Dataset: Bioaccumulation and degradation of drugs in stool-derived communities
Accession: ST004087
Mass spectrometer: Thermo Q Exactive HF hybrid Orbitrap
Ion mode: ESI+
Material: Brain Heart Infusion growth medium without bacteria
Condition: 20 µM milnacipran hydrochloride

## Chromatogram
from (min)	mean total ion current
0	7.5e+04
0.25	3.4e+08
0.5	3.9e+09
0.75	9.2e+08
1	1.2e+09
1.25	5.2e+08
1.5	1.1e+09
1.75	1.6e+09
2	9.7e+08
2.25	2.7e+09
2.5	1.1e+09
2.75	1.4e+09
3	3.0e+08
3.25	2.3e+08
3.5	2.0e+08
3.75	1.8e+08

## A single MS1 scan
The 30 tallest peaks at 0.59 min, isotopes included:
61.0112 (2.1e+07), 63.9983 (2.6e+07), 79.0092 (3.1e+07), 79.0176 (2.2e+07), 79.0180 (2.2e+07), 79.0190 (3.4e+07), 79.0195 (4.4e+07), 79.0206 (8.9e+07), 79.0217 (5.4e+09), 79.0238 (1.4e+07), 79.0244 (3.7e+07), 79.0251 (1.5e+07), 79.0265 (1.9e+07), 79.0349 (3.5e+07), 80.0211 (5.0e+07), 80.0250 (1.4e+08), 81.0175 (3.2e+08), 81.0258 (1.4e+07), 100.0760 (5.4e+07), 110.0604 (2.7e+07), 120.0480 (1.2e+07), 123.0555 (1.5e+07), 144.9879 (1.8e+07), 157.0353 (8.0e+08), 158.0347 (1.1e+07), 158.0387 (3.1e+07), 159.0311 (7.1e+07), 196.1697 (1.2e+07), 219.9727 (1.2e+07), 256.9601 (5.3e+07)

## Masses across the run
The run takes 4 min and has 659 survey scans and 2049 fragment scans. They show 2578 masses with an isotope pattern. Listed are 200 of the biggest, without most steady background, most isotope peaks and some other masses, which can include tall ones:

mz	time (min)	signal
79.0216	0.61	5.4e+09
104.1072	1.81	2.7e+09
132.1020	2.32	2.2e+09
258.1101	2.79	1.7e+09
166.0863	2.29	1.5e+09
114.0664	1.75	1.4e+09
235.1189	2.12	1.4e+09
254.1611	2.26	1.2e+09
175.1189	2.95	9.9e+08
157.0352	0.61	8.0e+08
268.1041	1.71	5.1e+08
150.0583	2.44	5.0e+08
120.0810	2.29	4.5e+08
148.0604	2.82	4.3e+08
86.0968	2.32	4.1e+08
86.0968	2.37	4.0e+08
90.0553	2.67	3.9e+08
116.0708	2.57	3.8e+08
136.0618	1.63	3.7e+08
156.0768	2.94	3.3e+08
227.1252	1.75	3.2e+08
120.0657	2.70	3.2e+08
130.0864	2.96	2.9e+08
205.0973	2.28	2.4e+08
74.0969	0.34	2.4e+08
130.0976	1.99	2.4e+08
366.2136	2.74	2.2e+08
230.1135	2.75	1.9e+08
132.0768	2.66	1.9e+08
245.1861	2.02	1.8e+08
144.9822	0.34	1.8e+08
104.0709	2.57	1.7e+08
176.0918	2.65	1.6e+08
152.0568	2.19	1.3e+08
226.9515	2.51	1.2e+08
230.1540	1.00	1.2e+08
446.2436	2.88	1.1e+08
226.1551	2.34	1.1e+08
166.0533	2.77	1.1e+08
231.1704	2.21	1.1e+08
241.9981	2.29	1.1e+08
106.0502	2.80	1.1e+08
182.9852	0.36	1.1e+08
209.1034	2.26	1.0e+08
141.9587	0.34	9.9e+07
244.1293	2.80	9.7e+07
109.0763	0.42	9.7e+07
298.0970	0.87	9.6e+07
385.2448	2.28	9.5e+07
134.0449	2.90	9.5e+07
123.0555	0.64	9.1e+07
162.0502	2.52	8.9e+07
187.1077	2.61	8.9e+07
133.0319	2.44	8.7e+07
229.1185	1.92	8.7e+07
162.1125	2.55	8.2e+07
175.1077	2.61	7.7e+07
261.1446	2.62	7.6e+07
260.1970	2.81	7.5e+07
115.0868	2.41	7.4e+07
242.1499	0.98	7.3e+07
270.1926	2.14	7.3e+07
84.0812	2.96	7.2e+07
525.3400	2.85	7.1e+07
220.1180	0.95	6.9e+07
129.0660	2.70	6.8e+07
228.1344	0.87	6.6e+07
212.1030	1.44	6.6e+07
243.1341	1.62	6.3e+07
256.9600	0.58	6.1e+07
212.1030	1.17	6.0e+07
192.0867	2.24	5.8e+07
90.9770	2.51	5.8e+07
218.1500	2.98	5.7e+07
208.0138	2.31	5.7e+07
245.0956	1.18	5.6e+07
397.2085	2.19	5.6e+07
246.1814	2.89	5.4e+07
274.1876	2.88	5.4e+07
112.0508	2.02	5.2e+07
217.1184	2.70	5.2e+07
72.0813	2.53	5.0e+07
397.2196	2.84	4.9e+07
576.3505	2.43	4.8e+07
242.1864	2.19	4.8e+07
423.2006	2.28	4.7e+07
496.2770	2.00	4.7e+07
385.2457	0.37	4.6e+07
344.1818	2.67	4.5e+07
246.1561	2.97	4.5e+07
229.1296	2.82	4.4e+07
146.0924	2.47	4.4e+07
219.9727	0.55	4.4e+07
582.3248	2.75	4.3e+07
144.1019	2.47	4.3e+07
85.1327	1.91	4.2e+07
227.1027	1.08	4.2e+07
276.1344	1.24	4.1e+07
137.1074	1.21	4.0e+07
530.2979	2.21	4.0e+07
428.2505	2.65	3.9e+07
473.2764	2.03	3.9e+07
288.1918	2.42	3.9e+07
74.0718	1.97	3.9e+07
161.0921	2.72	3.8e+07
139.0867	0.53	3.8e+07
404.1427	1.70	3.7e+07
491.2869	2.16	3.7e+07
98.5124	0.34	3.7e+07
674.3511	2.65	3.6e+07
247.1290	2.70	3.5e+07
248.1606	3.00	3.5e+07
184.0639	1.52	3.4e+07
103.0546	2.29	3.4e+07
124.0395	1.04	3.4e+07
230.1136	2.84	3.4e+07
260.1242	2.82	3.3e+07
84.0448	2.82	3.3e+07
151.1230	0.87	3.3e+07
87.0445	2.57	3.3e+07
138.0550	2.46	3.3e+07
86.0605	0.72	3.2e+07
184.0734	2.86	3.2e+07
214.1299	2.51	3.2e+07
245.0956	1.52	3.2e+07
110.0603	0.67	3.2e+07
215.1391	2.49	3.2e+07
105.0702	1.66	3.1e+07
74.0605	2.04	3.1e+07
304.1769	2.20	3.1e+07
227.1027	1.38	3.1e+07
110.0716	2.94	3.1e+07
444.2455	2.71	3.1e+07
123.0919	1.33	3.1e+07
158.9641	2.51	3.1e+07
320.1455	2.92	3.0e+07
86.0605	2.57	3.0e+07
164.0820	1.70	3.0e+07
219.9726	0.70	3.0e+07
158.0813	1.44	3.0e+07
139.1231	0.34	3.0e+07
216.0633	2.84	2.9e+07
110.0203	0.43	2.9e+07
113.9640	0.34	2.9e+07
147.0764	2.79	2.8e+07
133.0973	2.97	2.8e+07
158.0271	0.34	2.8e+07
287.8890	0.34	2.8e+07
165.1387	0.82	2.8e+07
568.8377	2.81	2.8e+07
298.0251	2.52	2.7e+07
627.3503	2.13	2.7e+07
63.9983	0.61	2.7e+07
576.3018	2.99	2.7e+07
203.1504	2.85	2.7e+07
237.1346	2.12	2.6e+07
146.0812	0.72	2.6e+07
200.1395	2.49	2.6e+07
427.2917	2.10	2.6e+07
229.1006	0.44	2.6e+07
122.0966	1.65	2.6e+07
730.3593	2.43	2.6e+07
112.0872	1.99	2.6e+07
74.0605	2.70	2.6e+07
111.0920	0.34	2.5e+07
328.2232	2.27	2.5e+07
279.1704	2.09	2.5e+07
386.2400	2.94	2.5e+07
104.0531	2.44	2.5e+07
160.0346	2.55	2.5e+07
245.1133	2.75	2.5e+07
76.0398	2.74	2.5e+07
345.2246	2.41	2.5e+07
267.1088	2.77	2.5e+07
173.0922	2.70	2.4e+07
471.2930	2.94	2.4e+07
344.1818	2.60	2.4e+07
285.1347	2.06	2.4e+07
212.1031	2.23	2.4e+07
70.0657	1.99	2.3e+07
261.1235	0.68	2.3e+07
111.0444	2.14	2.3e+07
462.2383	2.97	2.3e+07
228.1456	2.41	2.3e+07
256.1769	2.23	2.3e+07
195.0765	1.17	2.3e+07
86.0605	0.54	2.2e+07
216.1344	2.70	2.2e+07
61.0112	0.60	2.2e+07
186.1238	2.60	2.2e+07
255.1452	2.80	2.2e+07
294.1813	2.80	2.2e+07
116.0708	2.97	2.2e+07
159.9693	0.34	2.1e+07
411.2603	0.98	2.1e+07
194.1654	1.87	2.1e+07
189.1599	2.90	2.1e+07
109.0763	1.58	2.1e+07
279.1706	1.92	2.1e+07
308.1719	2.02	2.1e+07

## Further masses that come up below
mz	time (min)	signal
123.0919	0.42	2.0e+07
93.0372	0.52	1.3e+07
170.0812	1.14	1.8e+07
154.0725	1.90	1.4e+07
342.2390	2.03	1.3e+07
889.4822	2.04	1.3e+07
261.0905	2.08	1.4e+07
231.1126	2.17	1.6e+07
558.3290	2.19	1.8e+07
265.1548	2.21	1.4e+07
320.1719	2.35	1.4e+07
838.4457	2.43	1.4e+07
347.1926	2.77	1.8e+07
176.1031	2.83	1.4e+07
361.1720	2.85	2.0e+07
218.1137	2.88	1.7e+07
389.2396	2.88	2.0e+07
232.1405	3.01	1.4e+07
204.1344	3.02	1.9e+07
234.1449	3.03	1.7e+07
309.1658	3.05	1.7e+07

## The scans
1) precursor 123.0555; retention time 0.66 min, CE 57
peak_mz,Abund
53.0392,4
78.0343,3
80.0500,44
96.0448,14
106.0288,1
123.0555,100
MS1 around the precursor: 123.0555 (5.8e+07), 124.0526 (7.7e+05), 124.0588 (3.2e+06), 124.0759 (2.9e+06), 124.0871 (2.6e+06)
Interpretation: Putatively Nicotinamide (C6H6N2O, [M+H]+): NC(=O)c1cccnc1.
Peaks: 53.0392: C4H5+; 78.0343: C5H4N+; 80.0500: C5H6N+; 96.0448: C5H6NO+; 106.0288: C6H4NO+; 123.0555: C6H7N2O+ (precursor)

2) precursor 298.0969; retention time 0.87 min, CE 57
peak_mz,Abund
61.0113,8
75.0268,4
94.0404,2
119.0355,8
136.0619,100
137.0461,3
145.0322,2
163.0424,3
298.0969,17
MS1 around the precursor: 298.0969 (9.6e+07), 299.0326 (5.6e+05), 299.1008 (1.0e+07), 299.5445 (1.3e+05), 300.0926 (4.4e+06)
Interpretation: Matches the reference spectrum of 5'-methylthioadenosine. Formula C11H15N5O3S, ion [M+H]+, structure OC1C(O)C(CSC)OC1n1cnc2c(N)ncnc21. Belongs to Nucleosides, nucleotides, and analogues > 5-deoxyribonucleosides.
Peaks: 61.0113: C2H5S+; 75.0268: C3H7S+; 94.0404: C4H4N3+; 119.0355: C5H3N4+; 136.0619: C5H6N5+ protonated adenine; 137.0461: C5H5N4O+; 298.0969: C11H16N5O3S+ (precursor)

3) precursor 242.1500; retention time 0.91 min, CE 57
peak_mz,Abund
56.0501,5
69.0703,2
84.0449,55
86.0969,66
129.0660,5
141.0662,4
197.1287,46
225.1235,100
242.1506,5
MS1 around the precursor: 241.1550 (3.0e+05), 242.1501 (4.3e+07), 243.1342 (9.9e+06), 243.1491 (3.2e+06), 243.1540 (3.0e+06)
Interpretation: [M+H]+ of C11H19N3O3; a weak lead is CC(C)CC1NC(=O)C(CCC(N)=O)NC1=O or something close to it. Class: Carboxylic acids and derivatives.
Peaks: 56.0501: C3H6N+; 84.0449: C4H6NO+; 86.0969: C5H12N+; 129.0660: C5H9N2O2+; 197.1287: C10H17N2O2+; 225.1235: C11H17N2O3+; 242.1506: C11H20N3O3+ (precursor)

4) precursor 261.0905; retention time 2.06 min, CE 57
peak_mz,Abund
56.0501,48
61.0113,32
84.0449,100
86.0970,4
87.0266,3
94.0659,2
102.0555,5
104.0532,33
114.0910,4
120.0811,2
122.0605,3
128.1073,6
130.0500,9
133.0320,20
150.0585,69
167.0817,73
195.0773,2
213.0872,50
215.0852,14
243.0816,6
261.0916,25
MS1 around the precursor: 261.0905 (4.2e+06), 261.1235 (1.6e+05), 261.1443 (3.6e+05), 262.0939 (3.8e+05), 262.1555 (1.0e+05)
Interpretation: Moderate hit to PyroGlu-Met, CSCCC(NC(=O)C1CCC(=O)N1)C(=O)O; C10H16N2O4S as [M+H]+. The formula is firmer than the structure. Compound class: Carboxylic acids and derivatives.
Peaks: 84.0449: C4H6NO+; 86.0970: C5H12N+; 94.0659: C6H8N+; 102.0555: C4H8NO2+; 104.0532: C4H10NS+; 120.0811: C8H10N+; 122.0605: C7H8NO+; 130.0500: C5H8NO3+; 133.0320: C5H9O2S+; 150.0585: C5H12NO2S+; 167.0817: C8H11N2O2+; 195.0773: C9H11N2O3+; 213.0872: C9H13N2O4+; 215.0852: C9H15N2O2S+; 261.0916: C10H17N2O4S+ (precursor)

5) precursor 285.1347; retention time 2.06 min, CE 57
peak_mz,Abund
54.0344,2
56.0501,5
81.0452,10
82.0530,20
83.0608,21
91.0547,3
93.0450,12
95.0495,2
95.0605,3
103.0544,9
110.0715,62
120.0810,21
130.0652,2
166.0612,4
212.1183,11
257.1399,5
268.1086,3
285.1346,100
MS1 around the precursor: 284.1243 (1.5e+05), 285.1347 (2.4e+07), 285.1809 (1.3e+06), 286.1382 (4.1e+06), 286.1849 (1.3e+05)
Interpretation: [M+H]+ of C15H16N4O2; a weak lead is CYCLO(-HIS-PHE), O=C1NC(Cc2cnc[nH]2)C(=O)NC1Cc1ccccc1 or something close to it. Class: Carboxylic acids and derivatives.
Peaks: 56.0501: C3H6N+; 81.0452: C4H5N2+; 83.0608: C4H7N2+; 91.0547: C7H7+; 93.0450: C5H5N2+; 95.0605: C5H7N2+; 103.0544: C8H7+; 110.0715: C5H8N3+; 120.0810: C8H10N+; 166.0612: C7H8N3O2+; 212.1183: C13H14N3+; 257.1399: C14H17N4O+; 268.1086: C15H14N3O2+; 285.1346: C15H17N4O2+ (precursor)

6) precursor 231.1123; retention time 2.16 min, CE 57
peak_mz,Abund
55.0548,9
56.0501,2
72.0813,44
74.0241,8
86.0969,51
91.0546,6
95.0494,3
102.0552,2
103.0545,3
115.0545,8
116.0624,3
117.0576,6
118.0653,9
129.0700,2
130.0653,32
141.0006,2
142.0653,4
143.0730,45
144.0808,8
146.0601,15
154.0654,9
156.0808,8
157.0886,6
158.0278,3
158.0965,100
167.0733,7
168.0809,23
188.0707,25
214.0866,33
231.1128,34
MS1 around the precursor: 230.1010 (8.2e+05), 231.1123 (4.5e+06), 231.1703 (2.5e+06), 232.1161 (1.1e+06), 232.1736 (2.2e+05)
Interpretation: Level 3: C13H14N2O2 | [M+H]+ | Tetrahydroharman-3-carboxylic acid or isomer | C1(C)NC(C(=O)O)Cc2c1[nH]c1ccccc21. Belongs to Alkaloids and derivatives > Harmala alkaloids.
Peaks: 56.0501: C3H6N+; 74.0241: C2H4NO2+; 102.0552: C4H8NO2+; 115.0545: C9H7+; 118.0653: C8H8N+; 130.0653: C9H8N+; 142.0653: C10H8N+; 143.0730: C10H9N+•; 144.0808: C10H10N+; 146.0601: C9H8NO+; 154.0654: C11H8N+; 156.0808: C11H10N+; 158.0965: C11H12N+; 168.0809: C12H10N+; 188.0707: C11H10NO2+; 214.0866: C13H12NO2+; 231.1128: C13H15N2O2+ (precursor)

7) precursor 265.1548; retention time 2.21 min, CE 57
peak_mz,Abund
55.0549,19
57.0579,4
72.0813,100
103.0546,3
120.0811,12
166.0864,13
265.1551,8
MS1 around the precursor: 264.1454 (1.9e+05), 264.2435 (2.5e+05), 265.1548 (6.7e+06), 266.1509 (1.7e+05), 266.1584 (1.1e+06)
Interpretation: Putatively Valylphenylalanine (C14H20N2O3, [M+H]+): CC(C)C(N)C(=O)NC(Cc1ccccc1)C(=O)O. Class: Carboxylic acids and derivatives.
Peaks: 55.0549: C4H7+; 72.0813: C4H10N+ valine immonium; 103.0546: C8H7+; 120.0811: C8H10N+ phenylalanine immonium; 166.0864: C9H12NO2+ (*NC(Cc1ccccc1)C(=O)O); 265.1551: C14H21N2O3+ (precursor)

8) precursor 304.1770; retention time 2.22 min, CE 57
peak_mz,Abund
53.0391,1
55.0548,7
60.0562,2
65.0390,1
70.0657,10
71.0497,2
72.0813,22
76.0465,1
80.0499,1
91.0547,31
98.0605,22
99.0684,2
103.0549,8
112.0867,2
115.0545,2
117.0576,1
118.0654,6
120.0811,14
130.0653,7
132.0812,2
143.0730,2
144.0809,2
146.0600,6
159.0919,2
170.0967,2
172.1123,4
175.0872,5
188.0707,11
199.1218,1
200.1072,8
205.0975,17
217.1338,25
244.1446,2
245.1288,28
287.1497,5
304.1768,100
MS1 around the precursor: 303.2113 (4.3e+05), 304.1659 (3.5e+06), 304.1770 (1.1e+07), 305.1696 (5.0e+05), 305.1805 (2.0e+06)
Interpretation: Likely N=C(N)NCCCC1NC(=O)C(Cc2ccccc2)NC1=O or a close isomer (C15H21N5O2, [M+H]+). Class: Carboxylic acids and derivatives.
Peaks: 53.0391: C4H5+; 55.0548: C4H7+; 65.0390: C5H5+; 70.0657: C4H8N+; 71.0497: C4H7O+; 72.0813: C4H10N+; 80.0499: C5H6N+; 91.0547: C7H7+; 98.0605: C5H8NO+; 103.0549: C8H7+; 112.0867: C5H10N3+; 115.0545: C9H7+; 118.0654: C8H8N+; 120.0811: C8H10N+; 130.0653: C9H8N+; 132.0812: C9H10N+; 144.0809: C10H10N+; 146.0600: C9H8NO+; 159.0919: C10H11N2+; 170.0967: C12H12N+; 172.1123: C12H14N+; 175.0872: C10H11N2O+; 188.0707: C11H10NO2+; 200.1072: C13H14NO+; 205.0975: C11H13N2O2+; 217.1338: C13H17N2O+; 244.1446: C14H18N3O+; 245.1288: C14H17N2O2+; 304.1768: C15H22N5O2+ (precursor)

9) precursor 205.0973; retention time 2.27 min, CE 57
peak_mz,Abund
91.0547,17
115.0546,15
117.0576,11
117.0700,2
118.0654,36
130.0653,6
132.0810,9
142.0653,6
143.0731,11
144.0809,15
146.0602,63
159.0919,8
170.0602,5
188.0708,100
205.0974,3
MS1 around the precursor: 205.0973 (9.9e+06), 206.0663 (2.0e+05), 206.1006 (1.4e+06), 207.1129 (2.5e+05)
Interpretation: Neutral formula C11H12N2O2 ([M+H]+); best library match Tryptophan, SMILES NC(Cc1c[nH]c2ccccc12)C(=O)O. Class: Organoheterocyclic compounds / Indoles and derivatives.
Peaks: 91.0547: C7H7+; 115.0546: C9H7+; 117.0576: C8H7N+•; 117.0700: C9H9+; 118.0654: C8H8N+ (*c1c[nH]c2ccccc12); 130.0653: C9H8N+ indolylmethyl (quinolinium); 132.0810: C9H10N+ (*Cc1c[nH]c2ccccc12); 142.0653: C10H8N+; 143.0731: C10H9N+•; 144.0809: C10H10N+; 146.0602: C9H8NO+; 159.0919: C10H11N2+ tryptophan immonium; 170.0602: C11H8NO+; 188.0708: C11H10NO2+; 205.0974: C11H13N2O2+ (precursor)

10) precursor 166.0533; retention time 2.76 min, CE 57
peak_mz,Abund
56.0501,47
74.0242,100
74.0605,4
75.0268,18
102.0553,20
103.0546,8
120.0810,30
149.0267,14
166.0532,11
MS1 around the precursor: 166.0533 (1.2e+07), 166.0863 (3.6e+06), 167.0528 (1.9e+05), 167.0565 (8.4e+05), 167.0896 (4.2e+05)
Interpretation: [M+H]+ of C5H11NO3S, probably Methionine sulfoxide, C[S+]([O-])CCC(N)C(=O)O. Class: Carboxylic acids and derivatives.
Candidates for C5H11NO3S [M+H]+, with the chance of each: Methionine sulfoxide, C[S+]([O-])CCC(N)C(=O)O (0.87); not listed (0.13)
Peaks: 56.0501: C3H6N+; 74.0242: C2H4NO2+; 102.0553: C4H8NO2+ (*CCC(N)C(=O)O); 149.0267: C5H9O3S+; 166.0532: C5H12NO3S+ (precursor)

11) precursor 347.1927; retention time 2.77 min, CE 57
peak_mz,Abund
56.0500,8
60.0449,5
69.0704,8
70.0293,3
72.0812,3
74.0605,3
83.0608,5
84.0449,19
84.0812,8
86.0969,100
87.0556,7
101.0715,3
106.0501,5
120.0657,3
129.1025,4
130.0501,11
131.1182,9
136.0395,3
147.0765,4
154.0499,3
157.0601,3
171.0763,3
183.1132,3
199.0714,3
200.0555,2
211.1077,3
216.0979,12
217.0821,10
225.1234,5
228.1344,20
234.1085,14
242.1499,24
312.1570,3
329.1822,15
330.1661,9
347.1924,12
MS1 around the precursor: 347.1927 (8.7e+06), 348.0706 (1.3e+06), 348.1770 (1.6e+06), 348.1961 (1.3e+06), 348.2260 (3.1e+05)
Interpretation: [M+H]+ of C14H26N4O6; a weak lead is Ile-Gln-Ser, CCC(C)C(N)C(=O)NC(CCC(N)=O)C(=O)NC(CO)C(=O)O or something close to it. Class: Polypeptides.
Candidates for C14H26N4O6 [M+H]+, with the chance of each: Ile-Gln-Ser, CCC(C)C(N)C(=O)NC(CCC(N)=O)C(=O)NC(CO)C(=O)O (0.20); Leu-Gln-Ser, CC(C)CC(N)C(=O)NC(CCC(N)=O)C(=O)NC(CO)C(=O)O (0.12); not listed (0.68)
Peaks: 56.0500: C3H6N+; 60.0449: C2H6NO+; 69.0704: C5H9+; 83.0608: C4H7N2+; 84.0449: C4H6NO+; 84.0812: C5H10N+; 86.0969: C5H12N+; 87.0556: C3H7N2O+; 106.0501: C3H8NO3+; 130.0501: C5H8NO3+; 131.1182: C6H15N2O+; 216.0979: C8H14N3O4+; 217.0821: C8H13N2O5+; 225.1234: C11H17N2O3+; 228.1344: C10H18N3O3+; 234.1085: C8H16N3O5+; 242.1499: C11H20N3O3+; 329.1822: C14H25N4O5+; 330.1661: C14H24N3O6+; 347.1924: C14H27N4O6+ (precursor)

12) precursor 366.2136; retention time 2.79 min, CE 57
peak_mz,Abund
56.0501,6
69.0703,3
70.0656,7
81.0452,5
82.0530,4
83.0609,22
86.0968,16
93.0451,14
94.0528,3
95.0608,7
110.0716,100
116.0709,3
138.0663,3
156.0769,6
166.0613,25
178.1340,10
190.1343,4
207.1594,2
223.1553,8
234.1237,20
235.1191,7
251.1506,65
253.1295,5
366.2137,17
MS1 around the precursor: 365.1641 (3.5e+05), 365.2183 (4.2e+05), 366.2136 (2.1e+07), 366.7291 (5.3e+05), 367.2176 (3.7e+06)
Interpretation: [M+H]+ of C17H27N5O4; a weak lead is CC(C)CC(N)C(=O)NC(Cc1cnc[nH]1)C(=O)N1CCCC1C(=O)O or something close to it.
Candidates for C17H27N5O4 [M+H]+, with the chance of each: CC(C)CC(N)C(=O)NC(Cc1cnc[nH]1)C(=O)N1CCCC1C(=O)O (0.39); CCC(C)C(N)C(=O)NC(Cc1cnc[nH]1)C(=O)N1CCCC1C(=O)O (0.17); not listed (0.44)
Peaks: 56.0501: C3H6N+; 70.0656: C4H8N+; 81.0452: C4H5N2+; 83.0609: C4H7N2+; 86.0968: C5H12N+; 93.0451: C5H5N2+; 95.0608: C5H7N2+; 110.0716: C5H8N3+; 156.0769: C6H10N3O2+; 166.0613: C7H8N3O2+; 178.1340: C10H16N3+; 190.1343: C11H16N3+; 223.1553: C11H19N4O+; 234.1237: C12H16N3O2+; 235.1191: C11H15N4O2+; 251.1506: C12H19N4O2+; 253.1295: C11H17N4O3+; 366.2137: C17H28N5O4+ (precursor)

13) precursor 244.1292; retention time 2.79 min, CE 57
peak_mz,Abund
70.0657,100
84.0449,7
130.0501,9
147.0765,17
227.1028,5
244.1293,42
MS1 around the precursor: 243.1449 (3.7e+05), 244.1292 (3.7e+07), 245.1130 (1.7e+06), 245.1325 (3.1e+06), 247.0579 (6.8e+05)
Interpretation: Likely Pro-Gln, NC(=O)CCC(NC(=O)C1CCCN1)C(=O)O or a close isomer (C10H17N3O4, [M+H]+). Class: Carboxylic acids and derivatives.
Peaks: 70.0657: C4H8N+; 84.0449: C4H6NO+; 130.0501: C5H8NO3+; 147.0765: C5H11N2O3+; 227.1028: C10H15N2O4+; 244.1293: C10H18N3O4+ (precursor)

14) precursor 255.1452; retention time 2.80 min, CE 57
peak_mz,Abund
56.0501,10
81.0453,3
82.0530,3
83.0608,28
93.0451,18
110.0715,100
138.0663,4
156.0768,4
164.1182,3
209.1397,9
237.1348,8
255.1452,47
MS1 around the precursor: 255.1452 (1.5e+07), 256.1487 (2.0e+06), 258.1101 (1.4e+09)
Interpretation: Level 3: C11H18N4O3 | [M+H]+ | histidyl-dl-valine or isomer | CC(C)C(NC(=O)C(N)Cc1cnc[nH]1)C(=O)O. Compound class: Organic acids and derivatives > Carboxylic acids and derivatives.
Peaks: 83.0608: C4H7N2+; 93.0451: C5H5N2+; 110.0715: C5H8N3+; 138.0663: C6H8N3O+; 156.0768: C6H10N3O2+; 164.1182: C9H14N3+; 209.1397: C10H17N4O+; 237.1348: C11H17N4O2+; 255.1452: C11H19N4O3+ (precursor)

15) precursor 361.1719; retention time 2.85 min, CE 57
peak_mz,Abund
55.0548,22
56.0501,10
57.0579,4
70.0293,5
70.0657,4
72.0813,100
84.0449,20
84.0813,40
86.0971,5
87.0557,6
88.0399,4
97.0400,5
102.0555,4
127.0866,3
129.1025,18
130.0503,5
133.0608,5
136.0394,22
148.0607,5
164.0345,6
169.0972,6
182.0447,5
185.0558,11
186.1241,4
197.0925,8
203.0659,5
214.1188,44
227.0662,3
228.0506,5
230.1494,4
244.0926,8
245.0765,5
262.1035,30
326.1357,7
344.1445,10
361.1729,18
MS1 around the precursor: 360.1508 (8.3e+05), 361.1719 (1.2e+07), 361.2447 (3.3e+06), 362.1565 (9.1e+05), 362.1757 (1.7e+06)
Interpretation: [M+H]+ of C14H24N4O7; a weak lead is Val-Asn-Glu, CC(C)C(N)C(=O)NC(CC(N)=O)C(=O)NC(CCC(=O)O)C(=O)O or something close to it.
Peaks: 55.0548: C4H7+; 56.0501: C3H6N+; 70.0293: C3H4NO+; 70.0657: C4H8N+; 72.0813: C4H10N+; 84.0449: C4H6NO+; 84.0813: C5H10N+; 86.0971: C5H12N+; 87.0557: C3H7N2O+; 97.0400: C4H5N2O+; 102.0555: C4H8NO2+; 129.1025: C6H13N2O+; 130.0503: C5H8NO3+; 133.0608: C4H9N2O3+; 136.0394: C7H6NO2+; 148.0607: C5H10NO4+; 164.0345: C8H6NO3+; 169.0972: C8H13N2O2+; 182.0447: C8H8NO4+; 185.0558: C7H9N2O4+; 186.1241: C8H16N3O2+; 197.0925: C9H13N2O3+; 203.0659: C7H11N2O5+; 214.1188: C9H16N3O3+; 228.0506: C9H10NO6+; 244.0926: C9H14N3O5+; 262.1035: C9H16N3O6+; 326.1357: C14H20N3O6+; 361.1729: C14H25N4O7+ (precursor)

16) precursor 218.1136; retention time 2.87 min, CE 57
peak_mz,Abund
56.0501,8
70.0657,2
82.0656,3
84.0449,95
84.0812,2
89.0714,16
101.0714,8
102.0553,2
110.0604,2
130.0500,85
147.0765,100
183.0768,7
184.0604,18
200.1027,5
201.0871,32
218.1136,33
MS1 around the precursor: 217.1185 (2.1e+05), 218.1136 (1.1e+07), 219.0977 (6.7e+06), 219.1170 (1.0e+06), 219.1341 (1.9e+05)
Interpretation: [M+H]+ of C8H15N3O4; a weak lead is Alanyl-l-glutamine, CC(N)C(=O)NC(CCC(N)=O)C(=O)O or something close to it. Class: Carboxylic acids and derivatives.
Peaks: 56.0501: C3H6N+; 84.0449: C4H6NO+; 89.0714: C3H9N2O+; 101.0714: C4H9N2O+; 130.0500: C5H8NO3+; 147.0765: C5H11N2O3+; 183.0768: C8H11N2O3+; 200.1027: C8H14N3O3+; 201.0871: C8H13N2O4+; 218.1136: C8H16N3O4+ (precursor)

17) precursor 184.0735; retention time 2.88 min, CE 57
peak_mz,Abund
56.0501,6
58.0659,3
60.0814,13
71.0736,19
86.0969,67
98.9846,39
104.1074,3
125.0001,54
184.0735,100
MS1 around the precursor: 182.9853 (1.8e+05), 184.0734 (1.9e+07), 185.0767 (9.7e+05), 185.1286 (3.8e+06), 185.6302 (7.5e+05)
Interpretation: Putatively Phosphocholine (C5H15NO4P, [M]+): C[N+](C)(C)CCOP(=O)(O)O.
Peaks: 56.0501: C3H6N+; 58.0659: C3H8N+ dimethyliminium; 60.0814: C3H10N+ protonated trimethylamine; 86.0969: C5H12N+; 98.9846: H4O4P+; 104.1074: C5H14NO+ choline; 125.0001: C2H6O4P+; 184.0735: C5H15NO4P+ (precursor)

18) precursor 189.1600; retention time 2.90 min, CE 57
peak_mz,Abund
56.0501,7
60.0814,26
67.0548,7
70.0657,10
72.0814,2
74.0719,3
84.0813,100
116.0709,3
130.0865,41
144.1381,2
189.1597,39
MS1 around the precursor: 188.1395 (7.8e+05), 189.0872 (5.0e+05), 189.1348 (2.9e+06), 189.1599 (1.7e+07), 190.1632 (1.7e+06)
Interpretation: Level 2: Nepsilon,nepsilon,nepsilon-trimethyllysine | C9H20N2O2 | [M+H]+ | C(CCC(N)C(=O)[O-])C[N+](C)(C)C.
Peaks: 56.0501: C3H6N+; 60.0814: C3H10N+ protonated trimethylamine; 67.0548: C5H7+; 84.0813: C5H10N+; 130.0865: C6H12NO2+; 144.1381: C8H18NO+; 189.1597: C9H21N2O2+ (precursor)

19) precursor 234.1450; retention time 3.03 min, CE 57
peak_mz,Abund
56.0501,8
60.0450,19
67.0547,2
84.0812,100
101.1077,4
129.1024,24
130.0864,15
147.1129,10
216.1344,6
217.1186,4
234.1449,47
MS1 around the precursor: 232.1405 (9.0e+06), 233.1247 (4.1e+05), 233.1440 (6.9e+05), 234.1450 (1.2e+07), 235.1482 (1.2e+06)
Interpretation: Likely Seryl-lysine, NCCCCC(NC(=O)C(N)CO)C(=O)O or a close isomer (C9H19N3O4, [M+H]+). Class: Carboxylic acids and derivatives.
Peaks: 56.0501: C3H6N+; 60.0450: C2H6NO+; 84.0812: C5H10N+; 101.1077: C5H13N2+; 129.1024: C6H13N2O+; 130.0864: C6H12NO2+; 147.1129: C6H15N2O2+; 216.1344: C9H18N3O3+; 217.1186: C9H17N2O4+; 234.1449: C9H20N3O4+ (precursor)

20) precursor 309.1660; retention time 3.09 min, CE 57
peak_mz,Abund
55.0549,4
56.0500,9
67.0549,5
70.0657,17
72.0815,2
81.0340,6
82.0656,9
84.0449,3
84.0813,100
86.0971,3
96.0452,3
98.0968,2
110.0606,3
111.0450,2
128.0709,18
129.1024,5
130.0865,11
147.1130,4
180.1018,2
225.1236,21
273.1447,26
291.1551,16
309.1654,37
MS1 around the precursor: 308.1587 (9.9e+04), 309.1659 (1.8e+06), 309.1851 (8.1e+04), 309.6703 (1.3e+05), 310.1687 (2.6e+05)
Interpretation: Formula C12H24N2O7, ion [M+H]+. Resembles fructosyl-lysine (NC(CCCCNCC(=O)C(O)C(O)C(O)CO)C(=O)O) but not peak for peak; possibly an isomer. Belongs to Organic acids and derivatives / Carboxylic acids and derivatives.
Peaks: 55.0549: C4H7+; 56.0500: C3H6N+; 67.0549: C5H7+; 70.0657: C4H8N+; 81.0340: C5H5O+; 82.0656: C5H8N+; 84.0813: C5H10N+; 96.0452: C5H6NO+; 98.0968: C6H12N+; 110.0606: C6H8NO+; 111.0450: C6H7O2+; 128.0709: C6H10NO2+; 130.0865: C6H12NO2+; 147.1130: C6H15N2O2+; 180.1018: C10H14NO2+; 225.1236: C11H17N2O3+; 273.1447: C12H21N2O5+; 291.1551: C12H23N2O6+; 309.1654: C12H25N2O7+ (precursor)

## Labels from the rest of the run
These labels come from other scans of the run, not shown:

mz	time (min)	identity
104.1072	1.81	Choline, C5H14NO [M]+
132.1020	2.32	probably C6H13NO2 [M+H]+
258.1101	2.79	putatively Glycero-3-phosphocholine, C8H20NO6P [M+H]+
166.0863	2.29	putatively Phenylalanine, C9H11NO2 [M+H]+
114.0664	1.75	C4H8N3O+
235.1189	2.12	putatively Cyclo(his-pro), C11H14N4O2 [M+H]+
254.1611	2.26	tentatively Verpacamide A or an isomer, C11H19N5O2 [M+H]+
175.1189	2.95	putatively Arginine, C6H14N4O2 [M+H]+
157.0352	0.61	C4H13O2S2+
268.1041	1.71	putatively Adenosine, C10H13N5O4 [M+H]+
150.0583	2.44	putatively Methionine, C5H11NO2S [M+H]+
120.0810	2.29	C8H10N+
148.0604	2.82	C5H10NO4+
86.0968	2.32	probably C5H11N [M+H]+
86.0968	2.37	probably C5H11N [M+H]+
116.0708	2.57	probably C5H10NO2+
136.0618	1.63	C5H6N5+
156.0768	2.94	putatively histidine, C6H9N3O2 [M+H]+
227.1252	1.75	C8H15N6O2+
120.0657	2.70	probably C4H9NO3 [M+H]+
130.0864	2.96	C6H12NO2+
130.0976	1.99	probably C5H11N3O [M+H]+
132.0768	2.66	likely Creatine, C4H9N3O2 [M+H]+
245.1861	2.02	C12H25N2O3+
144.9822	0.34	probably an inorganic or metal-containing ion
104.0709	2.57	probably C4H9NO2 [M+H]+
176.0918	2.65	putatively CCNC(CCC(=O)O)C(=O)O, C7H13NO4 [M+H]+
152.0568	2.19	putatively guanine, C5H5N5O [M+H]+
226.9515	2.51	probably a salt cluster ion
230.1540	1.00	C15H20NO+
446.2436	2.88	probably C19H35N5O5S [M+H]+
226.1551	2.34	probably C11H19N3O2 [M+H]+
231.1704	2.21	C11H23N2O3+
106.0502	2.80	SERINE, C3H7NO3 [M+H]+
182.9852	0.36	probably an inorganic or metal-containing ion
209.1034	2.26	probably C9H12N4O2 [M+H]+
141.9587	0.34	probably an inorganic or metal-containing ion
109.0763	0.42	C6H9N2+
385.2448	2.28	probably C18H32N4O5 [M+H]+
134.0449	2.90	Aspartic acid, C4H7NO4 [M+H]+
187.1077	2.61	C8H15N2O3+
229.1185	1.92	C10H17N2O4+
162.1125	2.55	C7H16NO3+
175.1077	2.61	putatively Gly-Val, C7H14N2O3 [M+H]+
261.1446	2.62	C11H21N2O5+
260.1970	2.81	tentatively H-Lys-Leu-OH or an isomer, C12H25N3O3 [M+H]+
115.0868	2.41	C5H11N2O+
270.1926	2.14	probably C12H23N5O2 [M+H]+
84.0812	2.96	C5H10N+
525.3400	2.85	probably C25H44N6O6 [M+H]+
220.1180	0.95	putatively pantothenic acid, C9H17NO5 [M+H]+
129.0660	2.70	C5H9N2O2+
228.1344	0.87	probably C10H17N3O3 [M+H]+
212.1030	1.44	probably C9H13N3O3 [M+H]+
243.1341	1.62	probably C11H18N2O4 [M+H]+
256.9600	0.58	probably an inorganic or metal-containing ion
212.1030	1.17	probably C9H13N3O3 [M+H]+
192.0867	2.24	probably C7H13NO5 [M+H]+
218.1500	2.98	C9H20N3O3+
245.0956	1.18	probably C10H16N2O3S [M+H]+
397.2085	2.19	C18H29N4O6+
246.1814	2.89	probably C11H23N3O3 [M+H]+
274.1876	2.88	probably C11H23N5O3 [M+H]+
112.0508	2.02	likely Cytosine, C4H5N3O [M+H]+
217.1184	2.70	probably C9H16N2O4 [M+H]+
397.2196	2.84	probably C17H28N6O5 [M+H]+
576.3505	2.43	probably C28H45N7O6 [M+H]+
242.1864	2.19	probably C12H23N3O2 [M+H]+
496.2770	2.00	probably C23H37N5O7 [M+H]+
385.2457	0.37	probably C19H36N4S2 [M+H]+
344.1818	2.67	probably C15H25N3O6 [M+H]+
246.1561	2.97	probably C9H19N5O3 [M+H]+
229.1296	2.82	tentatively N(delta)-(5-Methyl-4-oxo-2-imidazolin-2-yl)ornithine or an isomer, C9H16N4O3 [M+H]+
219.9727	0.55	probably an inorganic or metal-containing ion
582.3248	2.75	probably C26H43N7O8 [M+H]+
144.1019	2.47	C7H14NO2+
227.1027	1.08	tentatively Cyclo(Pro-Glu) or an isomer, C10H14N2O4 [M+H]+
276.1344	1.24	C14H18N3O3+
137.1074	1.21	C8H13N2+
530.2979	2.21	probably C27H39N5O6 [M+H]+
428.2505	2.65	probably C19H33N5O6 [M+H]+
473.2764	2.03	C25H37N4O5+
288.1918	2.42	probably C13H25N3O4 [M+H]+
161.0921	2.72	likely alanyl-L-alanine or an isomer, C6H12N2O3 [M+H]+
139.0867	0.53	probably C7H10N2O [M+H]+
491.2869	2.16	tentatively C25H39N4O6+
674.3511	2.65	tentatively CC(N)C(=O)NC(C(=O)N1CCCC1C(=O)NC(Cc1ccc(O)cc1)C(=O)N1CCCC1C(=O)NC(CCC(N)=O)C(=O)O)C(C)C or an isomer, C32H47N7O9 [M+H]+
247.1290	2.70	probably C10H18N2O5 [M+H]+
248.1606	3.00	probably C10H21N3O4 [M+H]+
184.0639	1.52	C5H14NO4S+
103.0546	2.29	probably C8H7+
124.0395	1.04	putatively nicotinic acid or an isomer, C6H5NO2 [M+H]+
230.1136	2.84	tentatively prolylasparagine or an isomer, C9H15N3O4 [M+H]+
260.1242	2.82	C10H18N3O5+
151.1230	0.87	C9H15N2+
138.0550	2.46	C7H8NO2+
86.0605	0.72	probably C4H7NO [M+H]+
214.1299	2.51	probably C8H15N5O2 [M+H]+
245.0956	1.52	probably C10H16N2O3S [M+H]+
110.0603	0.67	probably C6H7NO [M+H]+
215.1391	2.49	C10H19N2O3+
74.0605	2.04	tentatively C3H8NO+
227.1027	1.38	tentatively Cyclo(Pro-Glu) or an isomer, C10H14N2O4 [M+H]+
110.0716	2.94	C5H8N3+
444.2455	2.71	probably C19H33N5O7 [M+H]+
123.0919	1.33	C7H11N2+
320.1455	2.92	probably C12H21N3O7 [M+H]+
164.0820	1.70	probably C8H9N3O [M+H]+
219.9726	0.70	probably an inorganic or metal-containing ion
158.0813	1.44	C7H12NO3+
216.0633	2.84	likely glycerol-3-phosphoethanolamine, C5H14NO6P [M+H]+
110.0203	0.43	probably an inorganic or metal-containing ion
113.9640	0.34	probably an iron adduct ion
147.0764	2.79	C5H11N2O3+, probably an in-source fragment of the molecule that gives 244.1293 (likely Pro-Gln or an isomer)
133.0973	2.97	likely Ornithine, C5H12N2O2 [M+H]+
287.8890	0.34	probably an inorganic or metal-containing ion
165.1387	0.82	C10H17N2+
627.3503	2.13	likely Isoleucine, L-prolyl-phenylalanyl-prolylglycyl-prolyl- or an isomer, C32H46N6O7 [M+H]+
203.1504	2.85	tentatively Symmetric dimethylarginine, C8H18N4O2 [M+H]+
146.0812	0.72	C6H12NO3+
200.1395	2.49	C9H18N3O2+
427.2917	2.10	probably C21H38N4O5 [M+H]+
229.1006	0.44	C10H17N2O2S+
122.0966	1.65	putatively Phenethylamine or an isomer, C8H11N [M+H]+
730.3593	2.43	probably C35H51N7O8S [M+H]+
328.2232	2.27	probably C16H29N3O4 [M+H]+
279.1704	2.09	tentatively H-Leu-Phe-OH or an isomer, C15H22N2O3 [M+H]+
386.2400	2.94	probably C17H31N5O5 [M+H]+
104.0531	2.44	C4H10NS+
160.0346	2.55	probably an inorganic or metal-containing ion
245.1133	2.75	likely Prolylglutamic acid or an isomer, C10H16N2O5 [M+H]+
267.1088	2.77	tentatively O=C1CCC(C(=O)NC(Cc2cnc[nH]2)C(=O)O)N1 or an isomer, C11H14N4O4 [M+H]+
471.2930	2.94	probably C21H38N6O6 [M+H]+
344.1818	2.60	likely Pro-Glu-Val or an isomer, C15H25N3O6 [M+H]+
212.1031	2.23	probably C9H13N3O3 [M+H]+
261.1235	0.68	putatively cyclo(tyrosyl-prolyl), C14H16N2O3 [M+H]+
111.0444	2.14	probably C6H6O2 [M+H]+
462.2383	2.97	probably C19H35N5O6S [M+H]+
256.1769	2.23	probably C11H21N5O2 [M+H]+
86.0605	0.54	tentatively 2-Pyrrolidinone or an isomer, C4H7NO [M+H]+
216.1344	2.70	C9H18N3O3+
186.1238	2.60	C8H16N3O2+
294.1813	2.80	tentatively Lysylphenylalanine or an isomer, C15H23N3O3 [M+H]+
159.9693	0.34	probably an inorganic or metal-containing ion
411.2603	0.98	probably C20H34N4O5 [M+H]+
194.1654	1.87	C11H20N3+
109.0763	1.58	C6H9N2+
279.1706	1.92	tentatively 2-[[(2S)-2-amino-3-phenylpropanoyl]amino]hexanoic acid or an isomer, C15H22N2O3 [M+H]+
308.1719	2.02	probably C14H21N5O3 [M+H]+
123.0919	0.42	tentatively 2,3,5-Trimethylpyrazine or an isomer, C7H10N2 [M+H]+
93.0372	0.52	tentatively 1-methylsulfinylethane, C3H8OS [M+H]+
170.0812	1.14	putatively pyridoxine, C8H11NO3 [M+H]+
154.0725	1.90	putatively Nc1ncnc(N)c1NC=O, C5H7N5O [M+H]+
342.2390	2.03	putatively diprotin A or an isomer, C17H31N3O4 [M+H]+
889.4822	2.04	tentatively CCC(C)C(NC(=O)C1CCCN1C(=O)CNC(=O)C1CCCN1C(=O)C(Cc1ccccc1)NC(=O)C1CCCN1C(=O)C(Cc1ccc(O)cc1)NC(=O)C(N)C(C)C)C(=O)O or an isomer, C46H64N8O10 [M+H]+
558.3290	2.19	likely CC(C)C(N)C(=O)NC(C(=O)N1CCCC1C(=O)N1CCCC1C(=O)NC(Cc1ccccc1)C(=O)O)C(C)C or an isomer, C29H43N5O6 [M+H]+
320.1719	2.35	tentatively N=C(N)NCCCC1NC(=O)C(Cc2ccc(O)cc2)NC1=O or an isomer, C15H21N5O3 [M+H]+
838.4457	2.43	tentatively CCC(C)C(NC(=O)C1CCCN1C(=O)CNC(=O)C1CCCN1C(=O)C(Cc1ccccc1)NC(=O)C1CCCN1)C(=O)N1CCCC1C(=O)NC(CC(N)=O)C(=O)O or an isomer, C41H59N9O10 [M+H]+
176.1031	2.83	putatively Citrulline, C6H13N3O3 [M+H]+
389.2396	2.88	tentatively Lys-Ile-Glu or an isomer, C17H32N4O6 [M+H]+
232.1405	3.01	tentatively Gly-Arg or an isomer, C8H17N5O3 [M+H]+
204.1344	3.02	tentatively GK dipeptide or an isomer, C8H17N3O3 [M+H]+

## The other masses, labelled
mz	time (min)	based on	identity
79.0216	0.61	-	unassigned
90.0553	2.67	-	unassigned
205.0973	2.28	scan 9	putatively Tryptophan, C11H12N2O2 [M+H]+
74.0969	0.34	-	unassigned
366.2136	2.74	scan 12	tentatively CC(C)CC(N)C(=O)NC(Cc1cnc[nH]1)C(=O)N1CCCC1C(=O)O or an isomer, C17H27N5O4 [M+H]+
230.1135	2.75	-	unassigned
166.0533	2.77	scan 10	likely Methionine sulfoxide, C5H11NO3S [M+H]+
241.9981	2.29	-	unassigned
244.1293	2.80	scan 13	likely Pro-Gln or an isomer, C10H17N3O4 [M+H]+
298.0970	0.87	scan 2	putatively 5'-methylthioadenosine, C11H15N5O3S [M+H]+
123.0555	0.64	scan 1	putatively Nicotinamide, C6H6N2O [M+H]+
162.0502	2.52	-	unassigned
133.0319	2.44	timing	probably [M+H-NH3]+ of the molecule that gives 150.0583 (putatively Methionine)
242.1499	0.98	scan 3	tentatively CC(C)CC1NC(=O)C(CCC(N)=O)NC1=O or an isomer, C11H19N3O3 [M+H]+
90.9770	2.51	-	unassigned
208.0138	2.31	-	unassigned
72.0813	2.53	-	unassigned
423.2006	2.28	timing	probably [M+K]+ of the molecule that gives 385.2448 (C18H32N4O5)
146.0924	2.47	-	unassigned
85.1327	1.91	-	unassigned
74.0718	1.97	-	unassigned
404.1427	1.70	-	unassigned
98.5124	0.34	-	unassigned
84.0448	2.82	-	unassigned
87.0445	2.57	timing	probably [M+H-NH3]+ of the molecule that gives 104.0709 (C4H9NO2)
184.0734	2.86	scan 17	putatively Phosphocholine, C5H15NO4P [M]+
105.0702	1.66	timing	probably [M+H-NH3]+ of the molecule that gives 122.0966 (putatively Phenethylamine or an isomer)
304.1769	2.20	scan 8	likely N=C(N)NCCCC1NC(=O)C(Cc2ccccc2)NC1=O or an isomer, C15H21N5O2 [M+H]+
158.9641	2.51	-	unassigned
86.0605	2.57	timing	probably [M+H-H2O]+ of the molecule that gives 104.0709 (C4H9NO2)
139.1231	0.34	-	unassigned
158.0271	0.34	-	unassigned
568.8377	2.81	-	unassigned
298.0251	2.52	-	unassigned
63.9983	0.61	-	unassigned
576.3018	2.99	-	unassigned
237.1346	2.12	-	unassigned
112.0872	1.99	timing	probably [M+H-H2O]+ of the molecule that gives 130.0976 (C5H11N3O)
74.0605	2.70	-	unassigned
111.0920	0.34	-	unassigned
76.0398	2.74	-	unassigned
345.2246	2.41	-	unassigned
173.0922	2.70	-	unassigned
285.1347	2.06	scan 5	tentatively CYCLO(-HIS-PHE) or an isomer, C15H16N4O2 [M+H]+
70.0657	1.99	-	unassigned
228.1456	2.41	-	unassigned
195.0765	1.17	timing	probably [M+H-NH3]+ of the molecule that gives 212.1030 (C9H13N3O3)
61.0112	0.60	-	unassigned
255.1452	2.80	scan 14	tentatively histidyl-dl-valine or an isomer, C11H18N4O3 [M+H]+
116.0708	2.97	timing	probably [M+H-NH3]+ of the molecule that gives 133.0973 (likely Ornithine)
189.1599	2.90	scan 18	putatively Nepsilon,nepsilon,nepsilon-trimethyllysine, C9H20N2O2 [M+H]+
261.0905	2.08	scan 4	tentatively PyroGlu-Met or an isomer, C10H16N2O4S [M+H]+
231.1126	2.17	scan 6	tentatively Tetrahydroharman-3-carboxylic acid or an isomer, C13H14N2O2 [M+H]+
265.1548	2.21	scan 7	putatively Valylphenylalanine, C14H20N2O3 [M+H]+
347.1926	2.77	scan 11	tentatively Ile-Gln-Ser or an isomer, C14H26N4O6 [M+H]+
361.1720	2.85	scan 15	tentatively Val-Asn-Glu or an isomer, C14H24N4O7 [M+H]+
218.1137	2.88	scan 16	tentatively Alanyl-l-glutamine or an isomer, C8H15N3O4 [M+H]+
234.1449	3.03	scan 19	likely Seryl-lysine or an isomer, C9H19N3O4 [M+H]+
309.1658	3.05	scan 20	tentatively fructosyl-lysine or an isomer, C12H24N2O7 [M+H]+

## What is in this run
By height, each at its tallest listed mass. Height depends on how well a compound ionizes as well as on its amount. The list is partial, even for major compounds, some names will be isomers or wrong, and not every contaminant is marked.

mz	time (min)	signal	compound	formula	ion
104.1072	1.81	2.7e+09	Choline	C5H14NO	[M]+
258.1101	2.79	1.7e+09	putatively Glycero-3-phosphocholine	C8H20NO6P	[M+H]+
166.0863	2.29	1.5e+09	putatively Phenylalanine	C9H11NO2	[M+H]+
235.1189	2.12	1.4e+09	putatively Cyclo(his-pro)	C11H14N4O2	[M+H]+
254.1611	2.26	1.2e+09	tentatively Verpacamide A or an isomer	C11H19N5O2	[M+H]+
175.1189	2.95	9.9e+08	putatively Arginine	C6H14N4O2	[M+H]+
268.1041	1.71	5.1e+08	putatively Adenosine	C10H13N5O4	[M+H]+
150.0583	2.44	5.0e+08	putatively Methionine	C5H11NO2S	[M+H]+
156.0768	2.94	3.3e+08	putatively histidine	C6H9N3O2	[M+H]+
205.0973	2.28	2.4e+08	putatively Tryptophan	C11H12N2O2	[M+H]+
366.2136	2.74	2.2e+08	tentatively CC(C)CC(N)C(=O)NC(Cc1cnc[nH]1)C(=O)N1CCCC1C(=O)O or an isomer	C17H27N5O4	[M+H]+
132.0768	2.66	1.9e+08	likely Creatine	C4H9N3O2	[M+H]+
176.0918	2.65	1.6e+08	putatively CCNC(CCC(=O)O)C(=O)O	C7H13NO4	[M+H]+
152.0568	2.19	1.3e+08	putatively guanine	C5H5N5O	[M+H]+
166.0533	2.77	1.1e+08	likely Methionine sulfoxide	C5H11NO3S	[M+H]+
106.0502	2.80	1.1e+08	SERINE	C3H7NO3	[M+H]+
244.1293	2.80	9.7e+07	likely Pro-Gln or an isomer	C10H17N3O4	[M+H]+
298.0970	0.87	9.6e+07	putatively 5'-methylthioadenosine	C11H15N5O3S	[M+H]+
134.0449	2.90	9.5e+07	Aspartic acid	C4H7NO4	[M+H]+
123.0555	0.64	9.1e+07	putatively Nicotinamide	C6H6N2O	[M+H]+
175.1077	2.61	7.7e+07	putatively Gly-Val	C7H14N2O3	[M+H]+
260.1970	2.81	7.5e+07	tentatively H-Lys-Leu-OH or an isomer	C12H25N3O3	[M+H]+
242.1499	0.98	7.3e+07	tentatively CC(C)CC1NC(=O)C(CCC(N)=O)NC1=O or an isomer	C11H19N3O3	[M+H]+
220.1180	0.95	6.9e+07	putatively pantothenic acid	C9H17NO5	[M+H]+
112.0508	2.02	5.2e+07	likely Cytosine	C4H5N3O	[M+H]+
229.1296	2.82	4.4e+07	tentatively N(delta)-(5-Methyl-4-oxo-2-imidazolin-2-yl)ornithine or an isomer	C9H16N4O3	[M+H]+
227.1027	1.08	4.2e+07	tentatively Cyclo(Pro-Glu) or an isomer	C10H14N2O4	[M+H]+
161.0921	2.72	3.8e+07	likely alanyl-L-alanine or an isomer	C6H12N2O3	[M+H]+
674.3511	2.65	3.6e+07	tentatively CC(N)C(=O)NC(C(=O)N1CCCC1C(=O)NC(Cc1ccc(O)cc1)C(=O)N1CCCC1C(=O)NC(CCC(N)=O)C(=O)O)C(C)C or an isomer	C32H47N7O9	[M+H]+
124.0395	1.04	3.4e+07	putatively nicotinic acid or an isomer	C6H5NO2	[M+H]+
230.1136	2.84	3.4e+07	tentatively prolylasparagine or an isomer	C9H15N3O4	[M+H]+
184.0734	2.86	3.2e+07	putatively Phosphocholine	C5H15NO4P	[M]+
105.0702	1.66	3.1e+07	putatively Phenethylamine or an isomer	C8H11N	probably [M+H-NH3]+
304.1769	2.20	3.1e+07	likely N=C(N)NCCCC1NC(=O)C(Cc2ccccc2)NC1=O or an isomer	C15H21N5O2	[M+H]+
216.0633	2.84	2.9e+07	likely glycerol-3-phosphoethanolamine	C5H14NO6P	[M+H]+
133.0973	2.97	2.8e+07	likely Ornithine	C5H12N2O2	[M+H]+
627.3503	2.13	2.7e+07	likely Isoleucine, L-prolyl-phenylalanyl-prolylglycyl-prolyl- or an isomer	C32H46N6O7	[M+H]+
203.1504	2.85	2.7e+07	tentatively Symmetric dimethylarginine	C8H18N4O2	[M+H]+
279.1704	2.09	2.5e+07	tentatively H-Leu-Phe-OH or an isomer	C15H22N2O3	[M+H]+
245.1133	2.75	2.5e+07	likely Prolylglutamic acid or an isomer	C10H16N2O5	[M+H]+
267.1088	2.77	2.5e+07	tentatively O=C1CCC(C(=O)NC(Cc2cnc[nH]2)C(=O)O)N1 or an isomer	C11H14N4O4	[M+H]+
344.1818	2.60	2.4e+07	likely Pro-Glu-Val or an isomer	C15H25N3O6	[M+H]+
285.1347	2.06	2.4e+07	tentatively CYCLO(-HIS-PHE) or an isomer	C15H16N4O2	[M+H]+
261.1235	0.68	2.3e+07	putatively cyclo(tyrosyl-prolyl)	C14H16N2O3	[M+H]+
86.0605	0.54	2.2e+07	tentatively 2-Pyrrolidinone or an isomer	C4H7NO	[M+H]+
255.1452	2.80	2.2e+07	tentatively histidyl-dl-valine or an isomer	C11H18N4O3	[M+H]+
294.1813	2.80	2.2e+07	tentatively Lysylphenylalanine or an isomer	C15H23N3O3	[M+H]+
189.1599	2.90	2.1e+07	putatively Nepsilon,nepsilon,nepsilon-trimethyllysine	C9H20N2O2	[M+H]+
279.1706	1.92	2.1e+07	tentatively 2-[[(2S)-2-amino-3-phenylpropanoyl]amino]hexanoic acid or an isomer	C15H22N2O3	[M+H]+
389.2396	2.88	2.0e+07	tentatively Lys-Ile-Glu or an isomer	C17H32N4O6	[M+H]+
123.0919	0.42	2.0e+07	tentatively 2,3,5-Trimethylpyrazine or an isomer	C7H10N2	[M+H]+
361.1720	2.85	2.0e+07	tentatively Val-Asn-Glu or an isomer	C14H24N4O7	[M+H]+
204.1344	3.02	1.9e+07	tentatively GK dipeptide or an isomer	C8H17N3O3	[M+H]+
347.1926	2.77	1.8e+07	tentatively Ile-Gln-Ser or an isomer	C14H26N4O6	[M+H]+
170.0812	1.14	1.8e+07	putatively pyridoxine	C8H11NO3	[M+H]+
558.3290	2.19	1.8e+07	likely CC(C)C(N)C(=O)NC(C(=O)N1CCCC1C(=O)N1CCCC1C(=O)NC(Cc1ccccc1)C(=O)O)C(C)C or an isomer	C29H43N5O6	[M+H]+
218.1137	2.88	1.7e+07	tentatively Alanyl-l-glutamine or an isomer	C8H15N3O4	[M+H]+
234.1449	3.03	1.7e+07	likely Seryl-lysine or an isomer	C9H19N3O4	[M+H]+
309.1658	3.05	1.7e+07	tentatively fructosyl-lysine or an isomer	C12H24N2O7	[M+H]+
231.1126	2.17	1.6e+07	tentatively Tetrahydroharman-3-carboxylic acid or an isomer	C13H14N2O2	[M+H]+
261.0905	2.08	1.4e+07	tentatively PyroGlu-Met or an isomer	C10H16N2O4S	[M+H]+
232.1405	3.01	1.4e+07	tentatively Gly-Arg or an isomer	C8H17N5O3	[M+H]+
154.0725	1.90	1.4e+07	putatively Nc1ncnc(N)c1NC=O	C5H7N5O	[M+H]+
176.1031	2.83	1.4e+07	putatively Citrulline	C6H13N3O3	[M+H]+
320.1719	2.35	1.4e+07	tentatively N=C(N)NCCCC1NC(=O)C(Cc2ccc(O)cc2)NC1=O or an isomer	C15H21N5O3	[M+H]+
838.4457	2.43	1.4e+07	tentatively CCC(C)C(NC(=O)C1CCCN1C(=O)CNC(=O)C1CCCN1C(=O)C(Cc1ccccc1)NC(=O)C1CCCN1)C(=O)N1CCCC1C(=O)NC(CC(N)=O)C(=O)O or an isomer	C41H59N9O10	[M+H]+
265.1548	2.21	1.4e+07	putatively Valylphenylalanine	C14H20N2O3	[M+H]+
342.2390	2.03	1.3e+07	putatively diprotin A or an isomer	C17H31N3O4	[M+H]+
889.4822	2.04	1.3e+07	tentatively CCC(C)C(NC(=O)C1CCCN1C(=O)CNC(=O)C1CCCN1C(=O)C(Cc1ccccc1)NC(=O)C1CCCN1C(=O)C(Cc1ccc(O)cc1)NC(=O)C(N)C(C)C)C(=O)O or an isomer	C46H64N8O10	[M+H]+
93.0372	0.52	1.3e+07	tentatively 1-methylsulfinylethane	C3H8OS	[M+H]+